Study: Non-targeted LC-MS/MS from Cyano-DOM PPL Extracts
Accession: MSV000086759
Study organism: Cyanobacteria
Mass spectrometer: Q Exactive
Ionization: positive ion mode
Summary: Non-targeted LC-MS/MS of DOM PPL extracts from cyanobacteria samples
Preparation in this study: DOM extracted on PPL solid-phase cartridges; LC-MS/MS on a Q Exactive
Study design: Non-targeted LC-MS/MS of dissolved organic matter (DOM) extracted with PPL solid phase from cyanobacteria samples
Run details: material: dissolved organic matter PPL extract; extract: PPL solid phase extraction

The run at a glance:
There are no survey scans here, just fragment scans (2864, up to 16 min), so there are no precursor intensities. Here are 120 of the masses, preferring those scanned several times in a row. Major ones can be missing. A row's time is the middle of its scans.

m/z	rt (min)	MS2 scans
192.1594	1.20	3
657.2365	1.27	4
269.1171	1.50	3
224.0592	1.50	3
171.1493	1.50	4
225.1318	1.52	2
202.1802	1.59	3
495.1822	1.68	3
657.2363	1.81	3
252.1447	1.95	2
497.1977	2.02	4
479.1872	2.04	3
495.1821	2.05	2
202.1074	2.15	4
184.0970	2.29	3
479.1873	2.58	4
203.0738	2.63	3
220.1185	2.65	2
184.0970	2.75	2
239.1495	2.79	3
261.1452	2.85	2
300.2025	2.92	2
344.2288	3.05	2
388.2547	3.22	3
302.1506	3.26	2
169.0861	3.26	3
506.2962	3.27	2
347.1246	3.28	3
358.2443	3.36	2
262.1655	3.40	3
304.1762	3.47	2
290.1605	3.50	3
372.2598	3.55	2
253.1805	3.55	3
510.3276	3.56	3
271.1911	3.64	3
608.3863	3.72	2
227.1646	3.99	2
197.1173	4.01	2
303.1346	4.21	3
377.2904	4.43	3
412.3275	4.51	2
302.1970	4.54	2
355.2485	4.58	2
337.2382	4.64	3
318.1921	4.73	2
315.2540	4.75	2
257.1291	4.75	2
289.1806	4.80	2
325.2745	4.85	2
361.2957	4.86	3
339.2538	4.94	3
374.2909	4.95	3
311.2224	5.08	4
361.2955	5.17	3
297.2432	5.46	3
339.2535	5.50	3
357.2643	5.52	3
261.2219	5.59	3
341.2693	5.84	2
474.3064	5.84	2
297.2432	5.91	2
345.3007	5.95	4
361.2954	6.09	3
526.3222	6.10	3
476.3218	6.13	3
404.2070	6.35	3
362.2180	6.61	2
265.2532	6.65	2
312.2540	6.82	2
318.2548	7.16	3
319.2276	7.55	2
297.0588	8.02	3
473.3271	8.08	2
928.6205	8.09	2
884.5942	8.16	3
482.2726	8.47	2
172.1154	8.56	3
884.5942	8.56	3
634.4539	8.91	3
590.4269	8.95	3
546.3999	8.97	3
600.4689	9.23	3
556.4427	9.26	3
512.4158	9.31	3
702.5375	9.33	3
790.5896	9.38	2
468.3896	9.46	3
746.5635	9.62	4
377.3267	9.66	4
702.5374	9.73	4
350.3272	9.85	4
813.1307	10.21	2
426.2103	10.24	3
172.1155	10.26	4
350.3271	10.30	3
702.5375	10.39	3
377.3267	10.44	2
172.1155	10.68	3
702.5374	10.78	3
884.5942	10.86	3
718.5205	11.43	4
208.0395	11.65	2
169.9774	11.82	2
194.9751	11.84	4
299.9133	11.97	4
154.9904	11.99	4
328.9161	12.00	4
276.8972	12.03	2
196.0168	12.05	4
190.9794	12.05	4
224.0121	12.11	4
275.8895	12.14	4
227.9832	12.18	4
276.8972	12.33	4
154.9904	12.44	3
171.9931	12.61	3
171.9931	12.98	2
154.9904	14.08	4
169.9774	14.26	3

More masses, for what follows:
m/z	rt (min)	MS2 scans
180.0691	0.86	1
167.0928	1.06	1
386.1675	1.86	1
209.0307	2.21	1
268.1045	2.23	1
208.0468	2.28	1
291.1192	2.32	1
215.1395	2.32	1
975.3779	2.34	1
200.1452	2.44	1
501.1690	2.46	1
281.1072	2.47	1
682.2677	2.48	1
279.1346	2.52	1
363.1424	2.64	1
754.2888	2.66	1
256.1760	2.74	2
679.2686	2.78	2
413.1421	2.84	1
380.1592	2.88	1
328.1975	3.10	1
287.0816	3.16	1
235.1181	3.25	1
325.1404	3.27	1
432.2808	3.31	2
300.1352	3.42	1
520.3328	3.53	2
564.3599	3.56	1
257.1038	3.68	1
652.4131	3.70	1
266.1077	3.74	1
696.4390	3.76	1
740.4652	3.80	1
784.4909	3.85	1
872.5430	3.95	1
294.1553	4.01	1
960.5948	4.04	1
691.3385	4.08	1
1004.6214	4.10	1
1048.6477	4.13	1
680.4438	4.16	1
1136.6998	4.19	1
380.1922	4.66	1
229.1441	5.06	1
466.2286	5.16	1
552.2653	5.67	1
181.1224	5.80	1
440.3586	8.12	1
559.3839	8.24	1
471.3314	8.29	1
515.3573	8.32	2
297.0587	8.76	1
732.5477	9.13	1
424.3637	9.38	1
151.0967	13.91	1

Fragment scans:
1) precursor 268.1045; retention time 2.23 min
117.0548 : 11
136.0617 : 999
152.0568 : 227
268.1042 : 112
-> Likely Adenosine, Nc1ncnc2c1ncn2C1OC(CO)C(O)C1O or a close isomer (C10H13N5O4, [M+H]+). Confidence 0.83.
Ranked candidates for C10H13N5O4 [M+H]+: 41% Adenosine, Nc1ncnc2c1ncn2C1OC(CO)C(O)C1O; 59% other
Assigned peaks: 136.0617 C5H6N5+; 152.0568 C5H6N5O+; 268.1042 C10H14N5O4+ precursor

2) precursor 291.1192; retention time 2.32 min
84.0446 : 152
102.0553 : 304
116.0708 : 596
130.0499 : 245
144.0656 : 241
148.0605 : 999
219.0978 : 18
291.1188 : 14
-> Tentatively CC(O)C(=O)NC(C)C(=O)NC(CCC(=O)O)C(=O)O or a related isomer (C11H18N2O7, [M+H]+). Confidence 0.69.
Assigned peaks: 84.0446 C4H6NO+; 102.0553 C4H8NO2+; 116.0708 C5H10NO2+; 130.0499 C5H8NO3+; 144.0656 C6H10NO3+; 148.0605 C5H10NO4+; 291.1188 C11H19N2O7+ precursor

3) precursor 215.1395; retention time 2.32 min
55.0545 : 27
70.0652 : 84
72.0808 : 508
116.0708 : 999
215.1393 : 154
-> Likely Valylproline, CC(C)C(N)C(=O)N1CCCC1C(=O)O or a close isomer (C10H18N2O3, [M+H]+). Confidence 0.77.
Assigned peaks: 70.0652 C4H8N+; 72.0808 C4H10N+; 116.0708 C5H10NO2+ loss of C5H9NO; 215.1393 C10H19N2O3+ precursor

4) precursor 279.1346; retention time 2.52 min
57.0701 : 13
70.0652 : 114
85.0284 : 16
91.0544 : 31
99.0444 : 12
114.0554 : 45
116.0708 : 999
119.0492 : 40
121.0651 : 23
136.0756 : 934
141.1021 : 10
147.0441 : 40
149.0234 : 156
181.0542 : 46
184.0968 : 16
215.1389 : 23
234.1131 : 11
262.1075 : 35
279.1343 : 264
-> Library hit: tyrosyl-proline; C14H18N2O4; [M+H]+; c1cc(O)ccc1CC(N)C(=O)N1CCCC1C(=O)O.
Assigned peaks: 70.0652 C4H8N+ pyrrolinium (proline/pyrrolidine immonium); 91.0544 C7H7+ benzyl/tropylium; 114.0554 C5H8NO2+; 116.0708 C5H10NO2+; 119.0492 C8H7O+; 121.0651 C8H9O+; 136.0756 C8H10NO+ tyrosine immonium; 147.0441 C9H7O2+; 234.1131 C13H16NO3+ loss of CH3NO; 262.1075 C14H16NO4+ loss of NH3; 279.1343 C14H19N2O4+ precursor

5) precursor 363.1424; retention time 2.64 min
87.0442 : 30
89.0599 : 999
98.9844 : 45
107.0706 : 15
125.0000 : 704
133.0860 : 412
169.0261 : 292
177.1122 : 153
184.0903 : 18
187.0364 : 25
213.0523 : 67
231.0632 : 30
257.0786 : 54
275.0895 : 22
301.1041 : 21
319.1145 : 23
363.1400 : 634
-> Tentatively hexaethylene glycol monophosphate, O=P(O)(O)OCCOCCOCCOCCOCCOCCO or a related isomer (C12H27O10P, [M+H]+). Confidence 0.52.
Ranked candidates for C12H27O10P [M+H]+: 38% hexaethylene glycol monophosphate, O=P(O)(O)OCCOCCOCCOCCOCCOCCO; 11% bis[2-[2-(2-hydroxyethoxy)ethoxy]ethyl] hydrogen phosphate, O=P(O)(OCCOCCOCCO)OCCOCCOCCO; 51% other
Assigned peaks: 89.0599 C4H9O2+; 98.9844 H4O4P+; 125.0000 C2H6O4P+; 133.0860 C6H13O3+; 169.0261 C4H10O5P+; 177.1122 C8H17O4+; 213.0523 C6H14O6P+; 257.0786 C8H18O7P+; 363.1400 C12H28O10P+ precursor

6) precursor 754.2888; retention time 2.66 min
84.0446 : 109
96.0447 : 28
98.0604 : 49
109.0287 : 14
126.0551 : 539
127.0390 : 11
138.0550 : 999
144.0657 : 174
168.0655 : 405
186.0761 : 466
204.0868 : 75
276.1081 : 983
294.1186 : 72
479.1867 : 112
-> Tentatively CC(=O)NC1C(OC2C(CO)OC(O)C(NC(C)=O)C2OC(C)C(=O)O)OC(CO)C(OC2OC(CO)C(O)C(OC(C)C(=O)O)C2NC(C)=O)C1O or a related isomer (C30H49N3O20, [M+H-H2O]+). Confidence 0.52.
Ranked candidates for C30H49N3O20 [M+H-H2O]+: 23% CC(=O)NC1C(OC2C(CO)OC(O)C(NC(C)=O)C2OC(C)C(=O)O)OC(CO)C(OC2OC(CO)C(O)C(OC(C)C(=O)O)C2NC(C)=O)C1O; 77% other
Assigned peaks: 84.0446 C4H6NO+; 98.0604 C5H8NO+; 126.0551 C6H8NO2+; 138.0550 C7H8NO2+; 144.0657 C6H10NO3+; 168.0655 C8H10NO3+; 186.0761 C8H12NO4+; 204.0868 C8H14NO5+; 276.1081 C11H18NO7+; 294.1186 C11H20NO8+; 479.1867 C19H31N2O12+

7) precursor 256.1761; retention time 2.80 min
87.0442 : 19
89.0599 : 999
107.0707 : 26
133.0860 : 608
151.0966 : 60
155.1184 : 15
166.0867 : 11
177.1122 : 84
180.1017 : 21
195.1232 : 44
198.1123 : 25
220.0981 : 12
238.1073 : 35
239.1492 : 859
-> C10H22O6, seen as [M+NH4]+; assigned to pentaethylene glycol, OCCOCCOCCOCCOCCO. Confidence 0.91. Likely class: Organooxygen compounds.
Ranked candidates for C10H22O6 [M+NH4]+: 91% pentaethylene glycol, OCCOCCOCCOCCOCCO; 9% other
Assigned peaks: 89.0599 C4H9O2+; 133.0860 C6H13O3+; 151.0966 C6H15O4+; 177.1122 C8H17O4+; 195.1232 C8H19O5+ loss of C2H7NO; 239.1492 C10H23O6+ loss of NH3

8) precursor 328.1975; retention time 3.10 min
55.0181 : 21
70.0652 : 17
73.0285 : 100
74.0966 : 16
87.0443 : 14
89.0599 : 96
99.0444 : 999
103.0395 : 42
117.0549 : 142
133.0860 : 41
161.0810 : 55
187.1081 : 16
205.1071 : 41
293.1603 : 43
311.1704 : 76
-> Tentatively O=C(O)CCOCCOCCOCCOCCOCCO (C13H26O8, [M+NH4]+). Confidence 0.58.
Ranked candidates for C13H26O8 [M+NH4]+: 58% O=C(O)CCOCCOCCOCCOCCOCCO; 42% other
Assigned peaks: 73.0285 C3H5O2+; 89.0599 C4H9O2+; 99.0444 C5H7O2+; 103.0395 C4H7O3+; 117.0549 C5H9O3+; 133.0860 C6H13O3+; 161.0810 C7H13O4+; 293.1603 C13H25O7+ loss of H2O + NH3; 311.1704 C13H27O8+ loss of NH3

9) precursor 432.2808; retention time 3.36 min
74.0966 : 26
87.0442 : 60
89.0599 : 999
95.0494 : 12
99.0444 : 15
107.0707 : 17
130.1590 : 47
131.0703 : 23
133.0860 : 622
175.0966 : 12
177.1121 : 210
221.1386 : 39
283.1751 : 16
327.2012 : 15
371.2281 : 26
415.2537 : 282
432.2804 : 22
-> Likely Nonaethylene glycol, OCCOCCOCCOCCOCCOCCOCCOCCOCCO (C18H38O10, [M+NH4]+). Confidence 0.88.
Ranked candidates for C18H38O10 [M+NH4]+: 88% Nonaethylene glycol, OCCOCCOCCOCCOCCOCCOCCOCCOCCO; 12% other
Assigned peaks: 87.0442 C4H7O2+; 89.0599 C4H9O2+; 133.0860 C6H13O3+; 177.1121 C8H17O4+; 415.2537 C18H39O10+ loss of NH3; 432.2804 C18H42NO10+ precursor

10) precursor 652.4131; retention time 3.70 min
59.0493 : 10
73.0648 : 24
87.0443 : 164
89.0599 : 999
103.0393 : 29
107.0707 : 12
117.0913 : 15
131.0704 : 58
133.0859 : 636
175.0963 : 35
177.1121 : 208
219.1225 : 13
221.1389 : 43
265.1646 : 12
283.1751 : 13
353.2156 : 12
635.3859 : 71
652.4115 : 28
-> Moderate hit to HO-PEG14-OH, OCCOCCOCCOCCOCCOCCOCCOCCOCCOCCOCCOCCOCCOCCO; C28H58O15 as [M+NH4]+. The formula is firmer than the structure.
Assigned peaks: 73.0648 C4H9O+; 87.0443 C4H7O2+; 89.0599 C4H9O2+; 117.0913 C6H13O2+; 131.0704 C6H11O3+; 133.0859 C6H13O3+; 175.0963 C8H15O4+; 177.1121 C8H17O4+; 221.1389 C10H21O5+; 635.3859 C28H59O15+ loss of NH3; 652.4115 C28H62NO15+ precursor

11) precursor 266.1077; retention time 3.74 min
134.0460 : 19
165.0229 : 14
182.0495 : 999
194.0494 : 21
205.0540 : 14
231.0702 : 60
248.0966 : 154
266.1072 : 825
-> Likely CSc1nc(NCC=C(C)CO)c2[nH]cnc2n1 (C11H15N5OS, [M+H]+). Confidence 0.80. Likely class: Imidazopyrimidines.
Ranked candidates for C11H15N5OS [M+H]+: 80% CSc1nc(NCC=C(C)CO)c2[nH]cnc2n1; 20% other
Assigned peaks: 182.0495 C6H8N5S+ loss of C5H8O; 231.0702 C11H11N4S+ loss of H2O + NH3; 248.0966 C11H14N5S+ loss of H2O; 266.1072 C11H16N5OS+ precursor

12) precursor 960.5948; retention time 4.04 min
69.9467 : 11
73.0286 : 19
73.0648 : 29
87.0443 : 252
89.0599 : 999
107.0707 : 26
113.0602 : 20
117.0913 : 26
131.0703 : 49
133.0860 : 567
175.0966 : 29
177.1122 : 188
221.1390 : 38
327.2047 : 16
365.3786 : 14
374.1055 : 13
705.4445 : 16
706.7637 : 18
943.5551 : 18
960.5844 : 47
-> Likely OCCOCCOCCOCCOCCOCCOCCOCCOCCOCCOCCOCCOCCOCCOCCOCCOCCOCCOCCOCCOCCO (C42H86O22, [M+NH4]+). Confidence 0.77. Likely class: Organooxygen compounds.
Ranked candidates for C42H86O22 [M+NH4]+: 77% OCCOCCOCCOCCOCCOCCOCCOCCOCCOCCOCCOCCOCCOCCOCCOCCOCCOCCOCCOCCOCCO; 23% other
Assigned peaks: 87.0443 C4H7O2+; 89.0599 C4H9O2+; 131.0703 C6H11O3+; 133.0860 C6H13O3+; 177.1122 C8H17O4+; 960.5844 C42H90NO22+ precursor

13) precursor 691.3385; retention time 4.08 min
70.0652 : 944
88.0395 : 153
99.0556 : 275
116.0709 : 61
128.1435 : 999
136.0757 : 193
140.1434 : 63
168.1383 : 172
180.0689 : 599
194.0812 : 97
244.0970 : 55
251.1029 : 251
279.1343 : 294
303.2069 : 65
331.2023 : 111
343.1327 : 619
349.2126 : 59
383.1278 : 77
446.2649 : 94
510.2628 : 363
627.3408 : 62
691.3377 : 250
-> Tentatively Microginin 690, CCCCCCCC(N)C(O)C(=O)NC(Cc1ccc(O)cc1)C(=O)N(C)C(CC[S+](C)[O-])C(=O)NC(Cc1ccc(O)cc1)C(=O)O or a related isomer (C34H50N4O9S, [M+H]+). Confidence 0.57.
Assigned peaks: 70.0652 C4H8N+; 88.0395 C3H6NO2+; 99.0556 C4H7N2O+; 116.0709 C5H10NO2+; 128.1435 C8H18N+; 136.0757 C8H10NO+; 140.1434 C9H18N+; 168.1383 C10H18NO+; 180.0689 C6H14NO3S+; 194.0812 C10H12NO3+; 251.1029 C12H15N2O4+; 279.1343 C14H19N2O4+; 303.2069 C18H27N2O2+; 331.2023 C19H27N2O3+; 349.2126 C19H29N2O4+; 383.1278 C17H23N2O6S+; 446.2649 C24H36N3O5+; 691.3377 C34H51N4O9S+ precursor

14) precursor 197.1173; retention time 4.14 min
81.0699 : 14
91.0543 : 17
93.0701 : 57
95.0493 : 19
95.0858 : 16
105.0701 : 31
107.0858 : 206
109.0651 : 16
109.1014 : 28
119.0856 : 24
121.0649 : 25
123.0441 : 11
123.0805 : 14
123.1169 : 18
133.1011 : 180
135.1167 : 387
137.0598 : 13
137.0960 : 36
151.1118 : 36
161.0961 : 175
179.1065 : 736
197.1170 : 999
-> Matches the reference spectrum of Loliolide. Formula C11H16O3, ion [M+H]+, structure CC1(C)CC(O)CC2(C)OC(=O)C=C12.
Assigned peaks: 81.0699 C6H9+; 91.0543 C7H7+; 93.0701 C7H9+; 95.0493 C6H7O+; 95.0858 C7H11+; 105.0701 C8H9+ loss of C3H8O3; 107.0858 C8H11+ loss of C3H6O3; 109.0651 C7H9O+ loss of C4H8O2; 109.1014 C8H13+ loss of C3H4O3; 119.0856 C9H11+ loss of C2H6O3; 121.0649 C8H9O+ loss of C3H8O2; 123.0441 C7H7O2+ loss of C4H10O; 123.0805 C8H11O+ loss of C3H6O2; 123.1169 C9H15+ loss of C2H2O3; 133.1011 C10H13+ loss of CH2O2 + H2O; 135.1167 C10H15+ loss of CH2O3; 137.0598 C8H9O2+ loss of C3H8O; 137.0960 C9H13O+ loss of C2H4O2; 151.1118 C10H15O+ loss of CH2O2; 161.0961 C11H13O+ loss of 2 H2O; 179.1065 C11H15O2+ loss of H2O; 197.1170 C11H17O3+ precursor

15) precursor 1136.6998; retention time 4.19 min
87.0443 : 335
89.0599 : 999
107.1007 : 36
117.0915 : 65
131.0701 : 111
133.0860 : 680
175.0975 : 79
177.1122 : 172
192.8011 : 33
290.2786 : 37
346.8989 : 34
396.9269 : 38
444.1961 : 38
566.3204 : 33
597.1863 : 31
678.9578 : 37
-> Tentatively OCCOCCOCCOCCOCCOCCOCCOCCOCCOCCOCCOCCOCCOCCOCCOCCOCCOCCOCCOCCOCCOCCOCCOCCOCCO (C50H102O26, [M+NH4]+). Confidence 0.66.
Ranked candidates for C50H102O26 [M+NH4]+: 66% OCCOCCOCCOCCOCCOCCOCCOCCOCCOCCOCCOCCOCCOCCOCCOCCOCCOCCOCCOCCOCCOCCOCCOCCOCCO; 34% other
Assigned peaks: 87.0443 C4H7O2+; 89.0599 C4H9O2+; 117.0915 C6H13O2+; 131.0701 C6H11O3+; 133.0860 C6H13O3+; 175.0975 C8H15O4+; 177.1122 C8H17O4+

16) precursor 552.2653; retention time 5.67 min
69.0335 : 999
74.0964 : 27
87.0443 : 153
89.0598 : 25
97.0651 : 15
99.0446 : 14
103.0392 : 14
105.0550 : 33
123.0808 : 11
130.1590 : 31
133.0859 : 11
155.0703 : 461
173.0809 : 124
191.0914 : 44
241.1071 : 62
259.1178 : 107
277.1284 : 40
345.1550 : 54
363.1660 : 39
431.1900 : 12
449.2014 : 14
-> Likely CC(O)CC(=O)OC(C)CC(=O)OC(C)CC(=O)OC(C)CC(=O)OC(C)CC(=O)OC(C)CC(=O)O (C24H38O13, [M+NH4]+). Confidence 0.79.
Ranked candidates for C24H38O13 [M+NH4]+: 79% CC(O)CC(=O)OC(C)CC(=O)OC(C)CC(=O)OC(C)CC(=O)OC(C)CC(=O)OC(C)CC(=O)O; 21% other
Assigned peaks: 69.0335 C4H5O+; 87.0443 C4H7O2+; 155.0703 C8H11O3+; 173.0809 C8H13O4+; 191.0914 C8H15O5+; 241.1071 C12H17O5+; 259.1178 C12H19O6+; 345.1550 C16H25O8+

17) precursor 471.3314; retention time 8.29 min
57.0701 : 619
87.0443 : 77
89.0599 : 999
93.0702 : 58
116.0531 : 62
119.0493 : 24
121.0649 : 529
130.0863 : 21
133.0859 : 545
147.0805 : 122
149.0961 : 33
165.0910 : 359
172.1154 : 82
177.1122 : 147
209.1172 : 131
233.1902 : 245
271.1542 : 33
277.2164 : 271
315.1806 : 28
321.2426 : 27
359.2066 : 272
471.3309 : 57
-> Likely CC(C)(C)CC(C)(C)c1ccc(OCCOCCOCCOCCOCCOCCO)cc1 (C26H46O7, [M+H]+). Confidence 0.73.
Ranked candidates for C26H46O7 [M+H]+: 73% CC(C)(C)CC(C)(C)c1ccc(OCCOCCOCCOCCOCCOCCO)cc1; 27% other
Assigned peaks: 57.0701 C4H9+; 87.0443 C4H7O2+; 93.0702 C7H9+; 121.0649 C8H9O+; 147.0805 C10H11O+; 165.0910 C10H13O2+; 209.1172 C12H17O3+; 233.1902 C16H25O+; 277.2164 C18H29O2+; 359.2066 C18H31O7+; 471.3309 C26H47O7+ precursor

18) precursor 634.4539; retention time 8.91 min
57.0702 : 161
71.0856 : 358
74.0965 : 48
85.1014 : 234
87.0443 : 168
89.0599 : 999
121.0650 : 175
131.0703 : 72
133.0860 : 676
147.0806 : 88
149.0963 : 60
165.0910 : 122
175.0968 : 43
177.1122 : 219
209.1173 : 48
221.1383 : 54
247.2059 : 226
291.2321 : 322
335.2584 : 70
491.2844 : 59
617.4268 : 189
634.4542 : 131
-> Level 2: Nonoxynol-9 | C33H60O10 | [M+NH4]+ | CCCCCCCCCc1ccc(OCCOCCOCCOCCOCCOCCOCCOCCOCCO)cc1.
Assigned peaks: 57.0702 C4H9+; 71.0856 C5H11+; 85.1014 C6H13+; 87.0443 C4H7O2+; 89.0599 C4H9O2+; 121.0650 C8H9O+; 131.0703 C6H11O3+; 133.0860 C6H13O3+; 147.0806 C10H11O+; 149.0963 C10H13O+; 165.0910 C10H13O2+; 175.0968 C8H15O4+; 177.1122 C8H17O4+; 209.1173 C12H17O3+; 221.1383 C10H21O5+; 247.2059 C17H27O+; 291.2321 C19H31O2+; 335.2584 C21H35O3+; 491.2844 C24H43O10+; 617.4268 C33H61O10+ loss of NH3; 634.4542 C33H64NO10+ precursor

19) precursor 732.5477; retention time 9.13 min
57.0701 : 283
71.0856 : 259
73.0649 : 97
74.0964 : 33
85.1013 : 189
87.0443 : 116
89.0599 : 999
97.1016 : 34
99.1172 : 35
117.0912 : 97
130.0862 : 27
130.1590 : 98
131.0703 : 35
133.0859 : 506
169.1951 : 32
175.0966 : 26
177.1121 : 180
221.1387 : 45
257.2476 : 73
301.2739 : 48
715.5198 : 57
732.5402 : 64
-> Tentatively CCCCCCCCCCCCOCCOCCOCCOCCOCCOCCOCCOCCOCCOCCOCCOCCO or a related isomer (C36H74O13, [M+NH4]+). Confidence 0.53. Likely class: Organooxygen compounds.
Assigned peaks: 57.0701 C4H9+; 71.0856 C5H11+; 73.0649 C4H9O+; 85.1013 C6H13+; 87.0443 C4H7O2+; 89.0599 C4H9O2+; 117.0912 C6H13O2+; 133.0859 C6H13O3+; 177.1121 C8H17O4+; 221.1387 C10H21O5+; 257.2476 C16H33O2+; 301.2739 C18H37O3+; 715.5198 C36H75O13+ loss of NH3; 732.5402 C36H78NO13+ precursor

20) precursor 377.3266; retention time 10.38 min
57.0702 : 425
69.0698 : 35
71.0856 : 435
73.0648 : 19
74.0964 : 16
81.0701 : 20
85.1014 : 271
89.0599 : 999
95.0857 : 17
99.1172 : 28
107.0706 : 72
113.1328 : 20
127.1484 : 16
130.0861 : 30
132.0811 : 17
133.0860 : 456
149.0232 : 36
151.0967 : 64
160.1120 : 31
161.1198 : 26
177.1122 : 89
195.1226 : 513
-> Tentatively 2-[2-[2-(2-tridecoxyethoxy)ethoxy]ethoxy]ethanol, CCCCCCCCCCCCCOCCOCCOCCOCCO or a related isomer (C21H44O5, [M+H]+). Confidence 0.58.
Assigned peaks: 57.0702 C4H9+; 71.0856 C5H11+; 85.1014 C6H13+; 107.0706 C4H11O3+; 151.0967 C6H15O4+; 195.1226 C8H19O5+

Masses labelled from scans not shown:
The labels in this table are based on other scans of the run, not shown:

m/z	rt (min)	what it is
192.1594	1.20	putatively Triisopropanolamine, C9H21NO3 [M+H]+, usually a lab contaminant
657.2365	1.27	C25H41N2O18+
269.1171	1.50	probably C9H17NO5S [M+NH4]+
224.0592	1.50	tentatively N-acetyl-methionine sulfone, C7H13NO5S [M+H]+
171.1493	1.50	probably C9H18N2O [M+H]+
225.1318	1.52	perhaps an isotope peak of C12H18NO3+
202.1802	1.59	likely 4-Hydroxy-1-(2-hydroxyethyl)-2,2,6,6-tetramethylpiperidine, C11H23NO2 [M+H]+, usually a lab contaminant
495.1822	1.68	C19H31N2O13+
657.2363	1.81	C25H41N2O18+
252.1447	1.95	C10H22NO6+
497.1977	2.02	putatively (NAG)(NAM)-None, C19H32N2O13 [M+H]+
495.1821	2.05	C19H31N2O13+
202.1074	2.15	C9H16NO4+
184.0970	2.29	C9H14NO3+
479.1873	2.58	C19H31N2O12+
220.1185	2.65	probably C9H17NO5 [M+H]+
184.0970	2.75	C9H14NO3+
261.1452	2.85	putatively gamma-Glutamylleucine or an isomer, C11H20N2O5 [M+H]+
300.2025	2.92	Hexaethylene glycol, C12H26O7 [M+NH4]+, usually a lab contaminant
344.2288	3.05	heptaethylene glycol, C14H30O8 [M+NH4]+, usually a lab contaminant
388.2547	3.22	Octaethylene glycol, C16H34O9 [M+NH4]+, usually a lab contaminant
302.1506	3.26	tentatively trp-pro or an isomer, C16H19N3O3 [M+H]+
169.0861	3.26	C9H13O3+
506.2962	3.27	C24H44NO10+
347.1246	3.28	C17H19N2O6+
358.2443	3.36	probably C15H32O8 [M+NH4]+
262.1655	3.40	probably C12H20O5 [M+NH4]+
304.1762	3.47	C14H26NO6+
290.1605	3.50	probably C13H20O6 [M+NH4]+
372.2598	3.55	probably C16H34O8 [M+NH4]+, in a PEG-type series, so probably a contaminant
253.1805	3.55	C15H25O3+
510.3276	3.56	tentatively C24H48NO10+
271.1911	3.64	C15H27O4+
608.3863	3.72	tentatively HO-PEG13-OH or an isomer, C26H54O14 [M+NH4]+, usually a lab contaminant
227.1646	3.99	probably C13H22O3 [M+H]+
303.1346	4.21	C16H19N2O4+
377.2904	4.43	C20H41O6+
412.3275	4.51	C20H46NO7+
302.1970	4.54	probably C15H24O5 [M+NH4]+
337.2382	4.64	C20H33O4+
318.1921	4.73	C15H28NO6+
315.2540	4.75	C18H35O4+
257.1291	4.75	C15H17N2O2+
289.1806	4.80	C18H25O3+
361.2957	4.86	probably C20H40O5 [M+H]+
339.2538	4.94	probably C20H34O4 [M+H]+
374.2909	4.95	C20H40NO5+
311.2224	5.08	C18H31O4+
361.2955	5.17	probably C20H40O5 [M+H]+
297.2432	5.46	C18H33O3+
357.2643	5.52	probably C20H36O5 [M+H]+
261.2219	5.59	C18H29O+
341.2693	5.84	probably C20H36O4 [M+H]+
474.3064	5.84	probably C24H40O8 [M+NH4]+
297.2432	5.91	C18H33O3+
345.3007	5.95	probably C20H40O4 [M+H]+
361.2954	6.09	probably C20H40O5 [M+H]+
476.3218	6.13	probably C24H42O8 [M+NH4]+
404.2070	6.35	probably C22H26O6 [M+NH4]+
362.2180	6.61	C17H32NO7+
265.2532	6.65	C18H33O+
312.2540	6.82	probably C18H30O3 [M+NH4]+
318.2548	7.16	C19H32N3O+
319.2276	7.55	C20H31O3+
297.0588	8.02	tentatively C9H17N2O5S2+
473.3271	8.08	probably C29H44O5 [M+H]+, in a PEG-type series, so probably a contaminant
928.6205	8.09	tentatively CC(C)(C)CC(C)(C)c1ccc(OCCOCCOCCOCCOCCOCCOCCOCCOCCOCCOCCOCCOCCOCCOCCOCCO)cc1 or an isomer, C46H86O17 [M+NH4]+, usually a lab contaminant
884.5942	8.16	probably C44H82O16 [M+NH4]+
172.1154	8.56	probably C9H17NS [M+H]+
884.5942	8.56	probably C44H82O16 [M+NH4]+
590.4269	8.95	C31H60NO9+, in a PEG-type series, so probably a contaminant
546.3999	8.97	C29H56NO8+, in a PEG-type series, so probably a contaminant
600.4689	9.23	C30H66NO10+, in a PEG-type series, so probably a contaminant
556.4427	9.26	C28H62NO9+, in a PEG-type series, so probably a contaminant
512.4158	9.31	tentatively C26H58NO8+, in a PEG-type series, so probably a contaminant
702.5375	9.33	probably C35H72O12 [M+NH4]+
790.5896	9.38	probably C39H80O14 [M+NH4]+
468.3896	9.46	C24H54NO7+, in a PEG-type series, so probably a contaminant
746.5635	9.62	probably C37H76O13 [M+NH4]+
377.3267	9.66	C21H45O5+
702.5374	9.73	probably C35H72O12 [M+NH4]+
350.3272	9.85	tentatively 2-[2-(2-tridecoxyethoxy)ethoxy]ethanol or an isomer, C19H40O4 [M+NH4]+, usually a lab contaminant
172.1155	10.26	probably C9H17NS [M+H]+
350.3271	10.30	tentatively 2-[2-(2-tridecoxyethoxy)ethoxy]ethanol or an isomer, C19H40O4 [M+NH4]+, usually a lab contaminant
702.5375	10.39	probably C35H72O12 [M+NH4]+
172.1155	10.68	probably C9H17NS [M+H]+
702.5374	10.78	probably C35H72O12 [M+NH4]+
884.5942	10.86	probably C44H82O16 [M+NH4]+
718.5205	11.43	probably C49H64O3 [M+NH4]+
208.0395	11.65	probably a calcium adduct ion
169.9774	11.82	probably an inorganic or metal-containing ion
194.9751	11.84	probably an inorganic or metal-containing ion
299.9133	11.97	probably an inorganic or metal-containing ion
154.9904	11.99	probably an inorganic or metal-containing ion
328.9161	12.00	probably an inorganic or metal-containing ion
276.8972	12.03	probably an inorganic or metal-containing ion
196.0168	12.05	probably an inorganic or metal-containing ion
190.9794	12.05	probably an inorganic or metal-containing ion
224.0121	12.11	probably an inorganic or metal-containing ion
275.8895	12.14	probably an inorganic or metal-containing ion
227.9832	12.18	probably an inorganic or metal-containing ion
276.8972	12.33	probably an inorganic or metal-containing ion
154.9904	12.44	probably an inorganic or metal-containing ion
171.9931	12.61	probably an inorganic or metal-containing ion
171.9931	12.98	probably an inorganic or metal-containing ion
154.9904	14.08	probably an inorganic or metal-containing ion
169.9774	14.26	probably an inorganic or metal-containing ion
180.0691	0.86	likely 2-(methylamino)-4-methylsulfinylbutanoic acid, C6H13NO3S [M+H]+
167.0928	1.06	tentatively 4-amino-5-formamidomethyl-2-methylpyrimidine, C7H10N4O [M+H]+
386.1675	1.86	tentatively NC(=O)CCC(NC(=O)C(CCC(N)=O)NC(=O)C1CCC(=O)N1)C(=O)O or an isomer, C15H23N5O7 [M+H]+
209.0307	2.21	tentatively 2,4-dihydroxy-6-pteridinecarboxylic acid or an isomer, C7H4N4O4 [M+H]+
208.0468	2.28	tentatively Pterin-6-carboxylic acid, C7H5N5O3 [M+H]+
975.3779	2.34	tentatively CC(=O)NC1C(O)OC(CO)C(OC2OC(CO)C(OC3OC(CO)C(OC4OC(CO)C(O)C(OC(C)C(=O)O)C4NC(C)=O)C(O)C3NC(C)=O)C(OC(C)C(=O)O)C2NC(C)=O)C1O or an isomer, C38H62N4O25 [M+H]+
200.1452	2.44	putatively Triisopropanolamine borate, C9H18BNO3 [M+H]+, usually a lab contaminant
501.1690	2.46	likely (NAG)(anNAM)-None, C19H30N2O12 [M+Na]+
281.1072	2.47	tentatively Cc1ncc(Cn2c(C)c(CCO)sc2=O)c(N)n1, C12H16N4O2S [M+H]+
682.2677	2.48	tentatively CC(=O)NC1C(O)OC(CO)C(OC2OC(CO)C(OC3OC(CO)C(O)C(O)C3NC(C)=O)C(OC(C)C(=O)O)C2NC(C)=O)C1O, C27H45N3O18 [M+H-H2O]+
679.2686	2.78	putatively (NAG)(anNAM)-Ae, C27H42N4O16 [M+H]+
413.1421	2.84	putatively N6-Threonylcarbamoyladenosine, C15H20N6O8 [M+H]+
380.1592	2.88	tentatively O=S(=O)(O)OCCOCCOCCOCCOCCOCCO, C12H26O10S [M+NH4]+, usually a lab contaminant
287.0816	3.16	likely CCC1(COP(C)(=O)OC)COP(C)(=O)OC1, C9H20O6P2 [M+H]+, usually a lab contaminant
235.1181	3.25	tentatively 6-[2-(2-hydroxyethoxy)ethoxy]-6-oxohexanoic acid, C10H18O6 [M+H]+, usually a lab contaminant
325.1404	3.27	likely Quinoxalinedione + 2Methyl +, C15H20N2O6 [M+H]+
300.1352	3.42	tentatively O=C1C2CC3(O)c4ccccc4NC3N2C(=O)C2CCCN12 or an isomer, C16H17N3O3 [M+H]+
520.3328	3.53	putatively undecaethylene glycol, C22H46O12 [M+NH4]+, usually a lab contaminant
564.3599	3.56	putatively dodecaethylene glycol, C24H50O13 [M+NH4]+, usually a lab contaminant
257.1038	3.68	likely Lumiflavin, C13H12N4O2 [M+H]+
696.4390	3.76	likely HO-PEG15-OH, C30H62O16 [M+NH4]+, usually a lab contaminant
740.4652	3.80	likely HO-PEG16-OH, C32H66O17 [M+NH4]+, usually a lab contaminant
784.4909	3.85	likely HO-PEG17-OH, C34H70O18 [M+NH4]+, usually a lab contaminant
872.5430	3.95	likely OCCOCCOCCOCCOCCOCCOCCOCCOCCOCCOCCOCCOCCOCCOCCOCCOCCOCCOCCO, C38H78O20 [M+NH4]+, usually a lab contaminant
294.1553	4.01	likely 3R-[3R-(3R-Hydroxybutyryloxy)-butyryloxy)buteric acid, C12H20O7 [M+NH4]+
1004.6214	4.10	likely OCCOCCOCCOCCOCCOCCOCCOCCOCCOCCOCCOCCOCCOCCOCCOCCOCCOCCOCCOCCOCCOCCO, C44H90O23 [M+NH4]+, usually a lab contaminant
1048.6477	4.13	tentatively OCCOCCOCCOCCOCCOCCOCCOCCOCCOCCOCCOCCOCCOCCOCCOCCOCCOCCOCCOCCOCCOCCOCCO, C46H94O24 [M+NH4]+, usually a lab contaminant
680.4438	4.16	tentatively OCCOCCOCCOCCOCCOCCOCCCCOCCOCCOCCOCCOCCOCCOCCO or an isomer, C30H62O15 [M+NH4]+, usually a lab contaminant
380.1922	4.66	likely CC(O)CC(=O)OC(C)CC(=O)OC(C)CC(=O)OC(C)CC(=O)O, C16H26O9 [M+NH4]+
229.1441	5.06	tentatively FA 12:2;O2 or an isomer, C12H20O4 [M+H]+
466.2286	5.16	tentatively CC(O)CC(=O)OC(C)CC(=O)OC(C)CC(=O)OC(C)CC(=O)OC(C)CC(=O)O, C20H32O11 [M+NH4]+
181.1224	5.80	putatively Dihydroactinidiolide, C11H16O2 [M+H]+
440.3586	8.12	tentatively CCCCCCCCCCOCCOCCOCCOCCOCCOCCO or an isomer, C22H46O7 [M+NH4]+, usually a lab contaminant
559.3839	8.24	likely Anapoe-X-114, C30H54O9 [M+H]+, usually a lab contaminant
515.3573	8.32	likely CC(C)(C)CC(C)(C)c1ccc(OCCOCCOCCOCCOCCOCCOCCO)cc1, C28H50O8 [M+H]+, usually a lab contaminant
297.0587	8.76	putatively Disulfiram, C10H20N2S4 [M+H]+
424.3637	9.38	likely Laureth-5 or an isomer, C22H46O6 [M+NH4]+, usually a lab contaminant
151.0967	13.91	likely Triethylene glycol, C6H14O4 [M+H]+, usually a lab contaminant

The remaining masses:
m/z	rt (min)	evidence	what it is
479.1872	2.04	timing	probably [M+H-H2O]+ of the molecule that gives 497.1977 (putatively (NAG)(NAM)-None)
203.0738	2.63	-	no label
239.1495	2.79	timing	probably [M+H]+ of the molecule that gives 256.1760 (pentaethylene glycol), usually a lab contaminant
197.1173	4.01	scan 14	putatively Loliolide, C11H16O3 [M+H]+
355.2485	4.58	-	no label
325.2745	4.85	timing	probably [M+H-2H2O]+ of the molecule that gives 361.2957 (C20H40O5)
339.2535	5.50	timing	probably [M+H-H2O]+ of the molecule that gives 357.2643 (C20H36O5)
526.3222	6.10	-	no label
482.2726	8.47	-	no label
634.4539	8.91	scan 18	putatively Nonoxynol-9, C33H60O10 [M+NH4]+, usually a lab contaminant
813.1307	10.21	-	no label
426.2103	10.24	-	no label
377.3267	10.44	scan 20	tentatively 2-[2-[2-(2-tridecoxyethoxy)ethoxy]ethoxy]ethanol or an isomer, C21H44O5 [M+H]+, usually a lab contaminant
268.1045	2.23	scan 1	likely Adenosine or an isomer, C10H13N5O4 [M+H]+
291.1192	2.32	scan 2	tentatively CC(O)C(=O)NC(C)C(=O)NC(CCC(=O)O)C(=O)O or an isomer, C11H18N2O7 [M+H]+
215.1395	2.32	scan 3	likely Valylproline or an isomer, C10H18N2O3 [M+H]+
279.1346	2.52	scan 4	putatively tyrosyl-proline, C14H18N2O4 [M+H]+
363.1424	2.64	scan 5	tentatively hexaethylene glycol monophosphate or an isomer, C12H27O10P [M+H]+, usually a lab contaminant
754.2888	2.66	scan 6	tentatively CC(=O)NC1C(OC2C(CO)OC(O)C(NC(C)=O)C2OC(C)C(=O)O)OC(CO)C(OC2OC(CO)C(O)C(OC(C)C(=O)O)C2NC(C)=O)C1O or an isomer, C30H49N3O20 [M+H-H2O]+
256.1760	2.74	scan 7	pentaethylene glycol, C10H22O6 [M+NH4]+, usually a lab contaminant
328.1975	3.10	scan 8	tentatively O=C(O)CCOCCOCCOCCOCCOCCO, C13H26O8 [M+NH4]+, usually a lab contaminant
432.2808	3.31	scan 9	likely Nonaethylene glycol, C18H38O10 [M+NH4]+, usually a lab contaminant
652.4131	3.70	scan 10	tentatively HO-PEG14-OH or an isomer, C28H58O15 [M+NH4]+, usually a lab contaminant
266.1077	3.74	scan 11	likely CSc1nc(NCC=C(C)CO)c2[nH]cnc2n1, C11H15N5OS [M+H]+
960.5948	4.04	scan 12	likely OCCOCCOCCOCCOCCOCCOCCOCCOCCOCCOCCOCCOCCOCCOCCOCCOCCOCCOCCOCCOCCO, C42H86O22 [M+NH4]+, usually a lab contaminant
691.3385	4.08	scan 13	tentatively Microginin 690 or an isomer, C34H50N4O9S [M+H]+
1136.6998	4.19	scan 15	tentatively OCCOCCOCCOCCOCCOCCOCCOCCOCCOCCOCCOCCOCCOCCOCCOCCOCCOCCOCCOCCOCCOCCOCCOCCOCCO, C50H102O26 [M+NH4]+, usually a lab contaminant
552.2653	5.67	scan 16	likely CC(O)CC(=O)OC(C)CC(=O)OC(C)CC(=O)OC(C)CC(=O)OC(C)CC(=O)OC(C)CC(=O)O, C24H38O13 [M+NH4]+, usually a lab contaminant
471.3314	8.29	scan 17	likely CC(C)(C)CC(C)(C)c1ccc(OCCOCCOCCOCCOCCOCCO)cc1, C26H46O7 [M+H]+, usually a lab contaminant
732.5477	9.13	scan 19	tentatively CCCCCCCCCCCCOCCOCCOCCOCCOCCOCCOCCOCCOCCOCCOCCOCCO or an isomer, C36H74O13 [M+NH4]+, usually a lab contaminant

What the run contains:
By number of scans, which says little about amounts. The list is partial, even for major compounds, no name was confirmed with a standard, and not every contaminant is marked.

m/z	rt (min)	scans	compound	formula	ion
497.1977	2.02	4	putatively (NAG)(NAM)-None	C19H32N2O13	[M+H]+
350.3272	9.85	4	tentatively 2-[2-(2-tridecoxyethoxy)ethoxy]ethanol or an isomer, usually a lab contaminant	C19H40O4	[M+NH4]+
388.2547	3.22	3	Octaethylene glycol, usually a lab contaminant	C16H34O9	[M+NH4]+
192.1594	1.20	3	putatively Triisopropanolamine, usually a lab contaminant	C9H21NO3	[M+H]+
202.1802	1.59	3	likely 4-Hydroxy-1-(2-hydroxyethyl)-2,2,6,6-tetramethylpiperidine, usually a lab contaminant	C11H23NO2	[M+H]+
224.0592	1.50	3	tentatively N-acetyl-methionine sulfone	C7H13NO5S	[M+H]+
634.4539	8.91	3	putatively Nonoxynol-9, usually a lab contaminant	C33H60O10	[M+NH4]+
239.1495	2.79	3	pentaethylene glycol, usually a lab contaminant	C10H22O6	probably [M+H]+
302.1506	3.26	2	tentatively trp-pro or an isomer	C16H19N3O3	[M+H]+
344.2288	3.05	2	heptaethylene glycol, usually a lab contaminant	C14H30O8	[M+NH4]+
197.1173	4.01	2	putatively Loliolide	C11H16O3	[M+H]+
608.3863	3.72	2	tentatively HO-PEG13-OH or an isomer, usually a lab contaminant	C26H54O14	[M+NH4]+
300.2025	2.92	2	Hexaethylene glycol, usually a lab contaminant	C12H26O7	[M+NH4]+
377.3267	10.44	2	tentatively 2-[2-[2-(2-tridecoxyethoxy)ethoxy]ethoxy]ethanol or an isomer, usually a lab contaminant	C21H44O5	[M+H]+
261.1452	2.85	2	putatively gamma-Glutamylleucine or an isomer	C11H20N2O5	[M+H]+
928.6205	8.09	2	tentatively CC(C)(C)CC(C)(C)c1ccc(OCCOCCOCCOCCOCCOCCOCCOCCOCCOCCOCCOCCOCCOCCOCCOCCO)cc1 or an isomer, usually a lab contaminant	C46H86O17	[M+NH4]+
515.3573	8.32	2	likely CC(C)(C)CC(C)(C)c1ccc(OCCOCCOCCOCCOCCOCCOCCO)cc1, usually a lab contaminant	C28H50O8	[M+H]+
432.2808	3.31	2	likely Nonaethylene glycol, usually a lab contaminant	C18H38O10	[M+NH4]+
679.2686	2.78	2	putatively (NAG)(anNAM)-Ae	C27H42N4O16	[M+H]+
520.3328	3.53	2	putatively undecaethylene glycol, usually a lab contaminant	C22H46O12	[M+NH4]+
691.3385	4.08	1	tentatively Microginin 690 or an isomer	C34H50N4O9S	[M+H]+
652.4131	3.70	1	tentatively HO-PEG14-OH or an isomer, usually a lab contaminant	C28H58O15	[M+NH4]+
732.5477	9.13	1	tentatively CCCCCCCCCCCCOCCOCCOCCOCCOCCOCCOCCOCCOCCOCCOCCOCCO or an isomer, usually a lab contaminant	C36H74O13	[M+NH4]+
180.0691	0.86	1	likely 2-(methylamino)-4-methylsulfinylbutanoic acid	C6H13NO3S	[M+H]+
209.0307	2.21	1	tentatively 2,4-dihydroxy-6-pteridinecarboxylic acid or an isomer	C7H4N4O4	[M+H]+
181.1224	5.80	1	putatively Dihydroactinidiolide	C11H16O2	[M+H]+
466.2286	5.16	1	tentatively CC(O)CC(=O)OC(C)CC(=O)OC(C)CC(=O)OC(C)CC(=O)OC(C)CC(=O)O	C20H32O11	[M+NH4]+
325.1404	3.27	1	likely Quinoxalinedione + 2Methyl +	C15H20N2O6	[M+H]+
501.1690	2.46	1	likely (NAG)(anNAM)-None	C19H30N2O12	[M+Na]+
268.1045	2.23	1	likely Adenosine or an isomer	C10H13N5O4	[M+H]+
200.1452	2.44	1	putatively Triisopropanolamine borate, usually a lab contaminant	C9H18BNO3	[M+H]+
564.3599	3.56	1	putatively dodecaethylene glycol, usually a lab contaminant	C24H50O13	[M+NH4]+
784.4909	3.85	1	likely HO-PEG17-OH, usually a lab contaminant	C34H70O18	[M+NH4]+
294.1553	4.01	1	likely 3R-[3R-(3R-Hydroxybutyryloxy)-butyryloxy)buteric acid	C12H20O7	[M+NH4]+
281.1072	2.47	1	tentatively Cc1ncc(Cn2c(C)c(CCO)sc2=O)c(N)n1	C12H16N4O2S	[M+H]+
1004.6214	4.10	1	likely OCCOCCOCCOCCOCCOCCOCCOCCOCCOCCOCCOCCOCCOCCOCCOCCOCCOCCOCCOCCOCCOCCO, usually a lab contaminant	C44H90O23	[M+NH4]+
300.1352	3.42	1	tentatively O=C1C2CC3(O)c4ccccc4NC3N2C(=O)C2CCCN12 or an isomer	C16H17N3O3	[M+H]+
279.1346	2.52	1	putatively tyrosyl-proline	C14H18N2O4	[M+H]+
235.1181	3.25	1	tentatively 6-[2-(2-hydroxyethoxy)ethoxy]-6-oxohexanoic acid, usually a lab contaminant	C10H18O6	[M+H]+
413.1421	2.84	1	putatively N6-Threonylcarbamoyladenosine	C15H20N6O8	[M+H]+
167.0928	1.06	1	tentatively 4-amino-5-formamidomethyl-2-methylpyrimidine	C7H10N4O	[M+H]+
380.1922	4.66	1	likely CC(O)CC(=O)OC(C)CC(=O)OC(C)CC(=O)OC(C)CC(=O)O	C16H26O9	[M+NH4]+
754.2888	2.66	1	tentatively CC(=O)NC1C(OC2C(CO)OC(O)C(NC(C)=O)C2OC(C)C(=O)O)OC(CO)C(OC2OC(CO)C(O)C(OC(C)C(=O)O)C2NC(C)=O)C1O or an isomer	C30H49N3O20	[M+H-H2O]+
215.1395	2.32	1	likely Valylproline or an isomer	C10H18N2O3	[M+H]+
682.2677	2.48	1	tentatively CC(=O)NC1C(O)OC(CO)C(OC2OC(CO)C(OC3OC(CO)C(O)C(O)C3NC(C)=O)C(OC(C)C(=O)O)C2NC(C)=O)C1O	C27H45N3O18	[M+H-H2O]+
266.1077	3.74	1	likely CSc1nc(NCC=C(C)CO)c2[nH]cnc2n1	C11H15N5OS	[M+H]+
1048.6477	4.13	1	tentatively OCCOCCOCCOCCOCCOCCOCCOCCOCCOCCOCCOCCOCCOCCOCCOCCOCCOCCOCCOCCOCCOCCOCCO, usually a lab contaminant	C46H94O24	[M+NH4]+
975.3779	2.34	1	tentatively CC(=O)NC1C(O)OC(CO)C(OC2OC(CO)C(OC3OC(CO)C(OC4OC(CO)C(O)C(OC(C)C(=O)O)C4NC(C)=O)C(O)C3NC(C)=O)C(OC(C)C(=O)O)C2NC(C)=O)C1O or an isomer	C38H62N4O25	[M+H]+
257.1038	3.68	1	likely Lumiflavin	C13H12N4O2	[M+H]+
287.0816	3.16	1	likely CCC1(COP(C)(=O)OC)COP(C)(=O)OC1, usually a lab contaminant	C9H20O6P2	[M+H]+
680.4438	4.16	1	tentatively OCCOCCOCCOCCOCCOCCOCCCCOCCOCCOCCOCCOCCOCCOCCO or an isomer, usually a lab contaminant	C30H62O15	[M+NH4]+
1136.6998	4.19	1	tentatively OCCOCCOCCOCCOCCOCCOCCOCCOCCOCCOCCOCCOCCOCCOCCOCCOCCOCCOCCOCCOCCOCCOCCOCCOCCO, usually a lab contaminant	C50H102O26	[M+NH4]+
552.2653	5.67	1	likely CC(O)CC(=O)OC(C)CC(=O)OC(C)CC(=O)OC(C)CC(=O)OC(C)CC(=O)OC(C)CC(=O)O, usually a lab contaminant	C24H38O13	[M+NH4]+
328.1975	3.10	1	tentatively O=C(O)CCOCCOCCOCCOCCOCCO, usually a lab contaminant	C13H26O8	[M+NH4]+
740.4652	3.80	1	likely HO-PEG16-OH, usually a lab contaminant	C32H66O17	[M+NH4]+
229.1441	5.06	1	tentatively FA 12:2;O2 or an isomer	C12H20O4	[M+H]+
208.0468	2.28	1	tentatively Pterin-6-carboxylic acid	C7H5N5O3	[M+H]+
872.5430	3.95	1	likely OCCOCCOCCOCCOCCOCCOCCOCCOCCOCCOCCOCCOCCOCCOCCOCCOCCOCCOCCO, usually a lab contaminant	C38H78O20	[M+NH4]+
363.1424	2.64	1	tentatively hexaethylene glycol monophosphate or an isomer, usually a lab contaminant	C12H27O10P	[M+H]+
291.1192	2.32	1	tentatively CC(O)C(=O)NC(C)C(=O)NC(CCC(=O)O)C(=O)O or an isomer	C11H18N2O7	[M+H]+
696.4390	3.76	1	likely HO-PEG15-OH, usually a lab contaminant	C30H62O16	[M+NH4]+
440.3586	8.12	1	tentatively CCCCCCCCCCOCCOCCOCCOCCOCCOCCO or an isomer, usually a lab contaminant	C22H46O7	[M+NH4]+
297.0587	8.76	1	putatively Disulfiram	C10H20N2S4	[M+H]+
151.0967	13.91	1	likely Triethylene glycol, usually a lab contaminant	C6H14O4	[M+H]+
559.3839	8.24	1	likely Anapoe-X-114, usually a lab contaminant	C30H54O9	[M+H]+
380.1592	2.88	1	tentatively O=S(=O)(O)OCCOCCOCCOCCOCCOCCO, usually a lab contaminant	C12H26O10S	[M+NH4]+
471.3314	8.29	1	likely CC(C)(C)CC(C)(C)c1ccc(OCCOCCOCCOCCOCCOCCO)cc1, usually a lab contaminant	C26H46O7	[M+H]+
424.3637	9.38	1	likely Laureth-5 or an isomer, usually a lab contaminant	C22H46O6	[M+NH4]+
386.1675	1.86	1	tentatively NC(=O)CCC(NC(=O)C(CCC(N)=O)NC(=O)C1CCC(=O)N1)C(=O)O or an isomer	C15H23N5O7	[M+H]+
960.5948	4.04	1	likely OCCOCCOCCOCCOCCOCCOCCOCCOCCOCCOCCOCCOCCOCCOCCOCCOCCOCCOCCOCCOCCO, usually a lab contaminant	C42H86O22	[M+NH4]+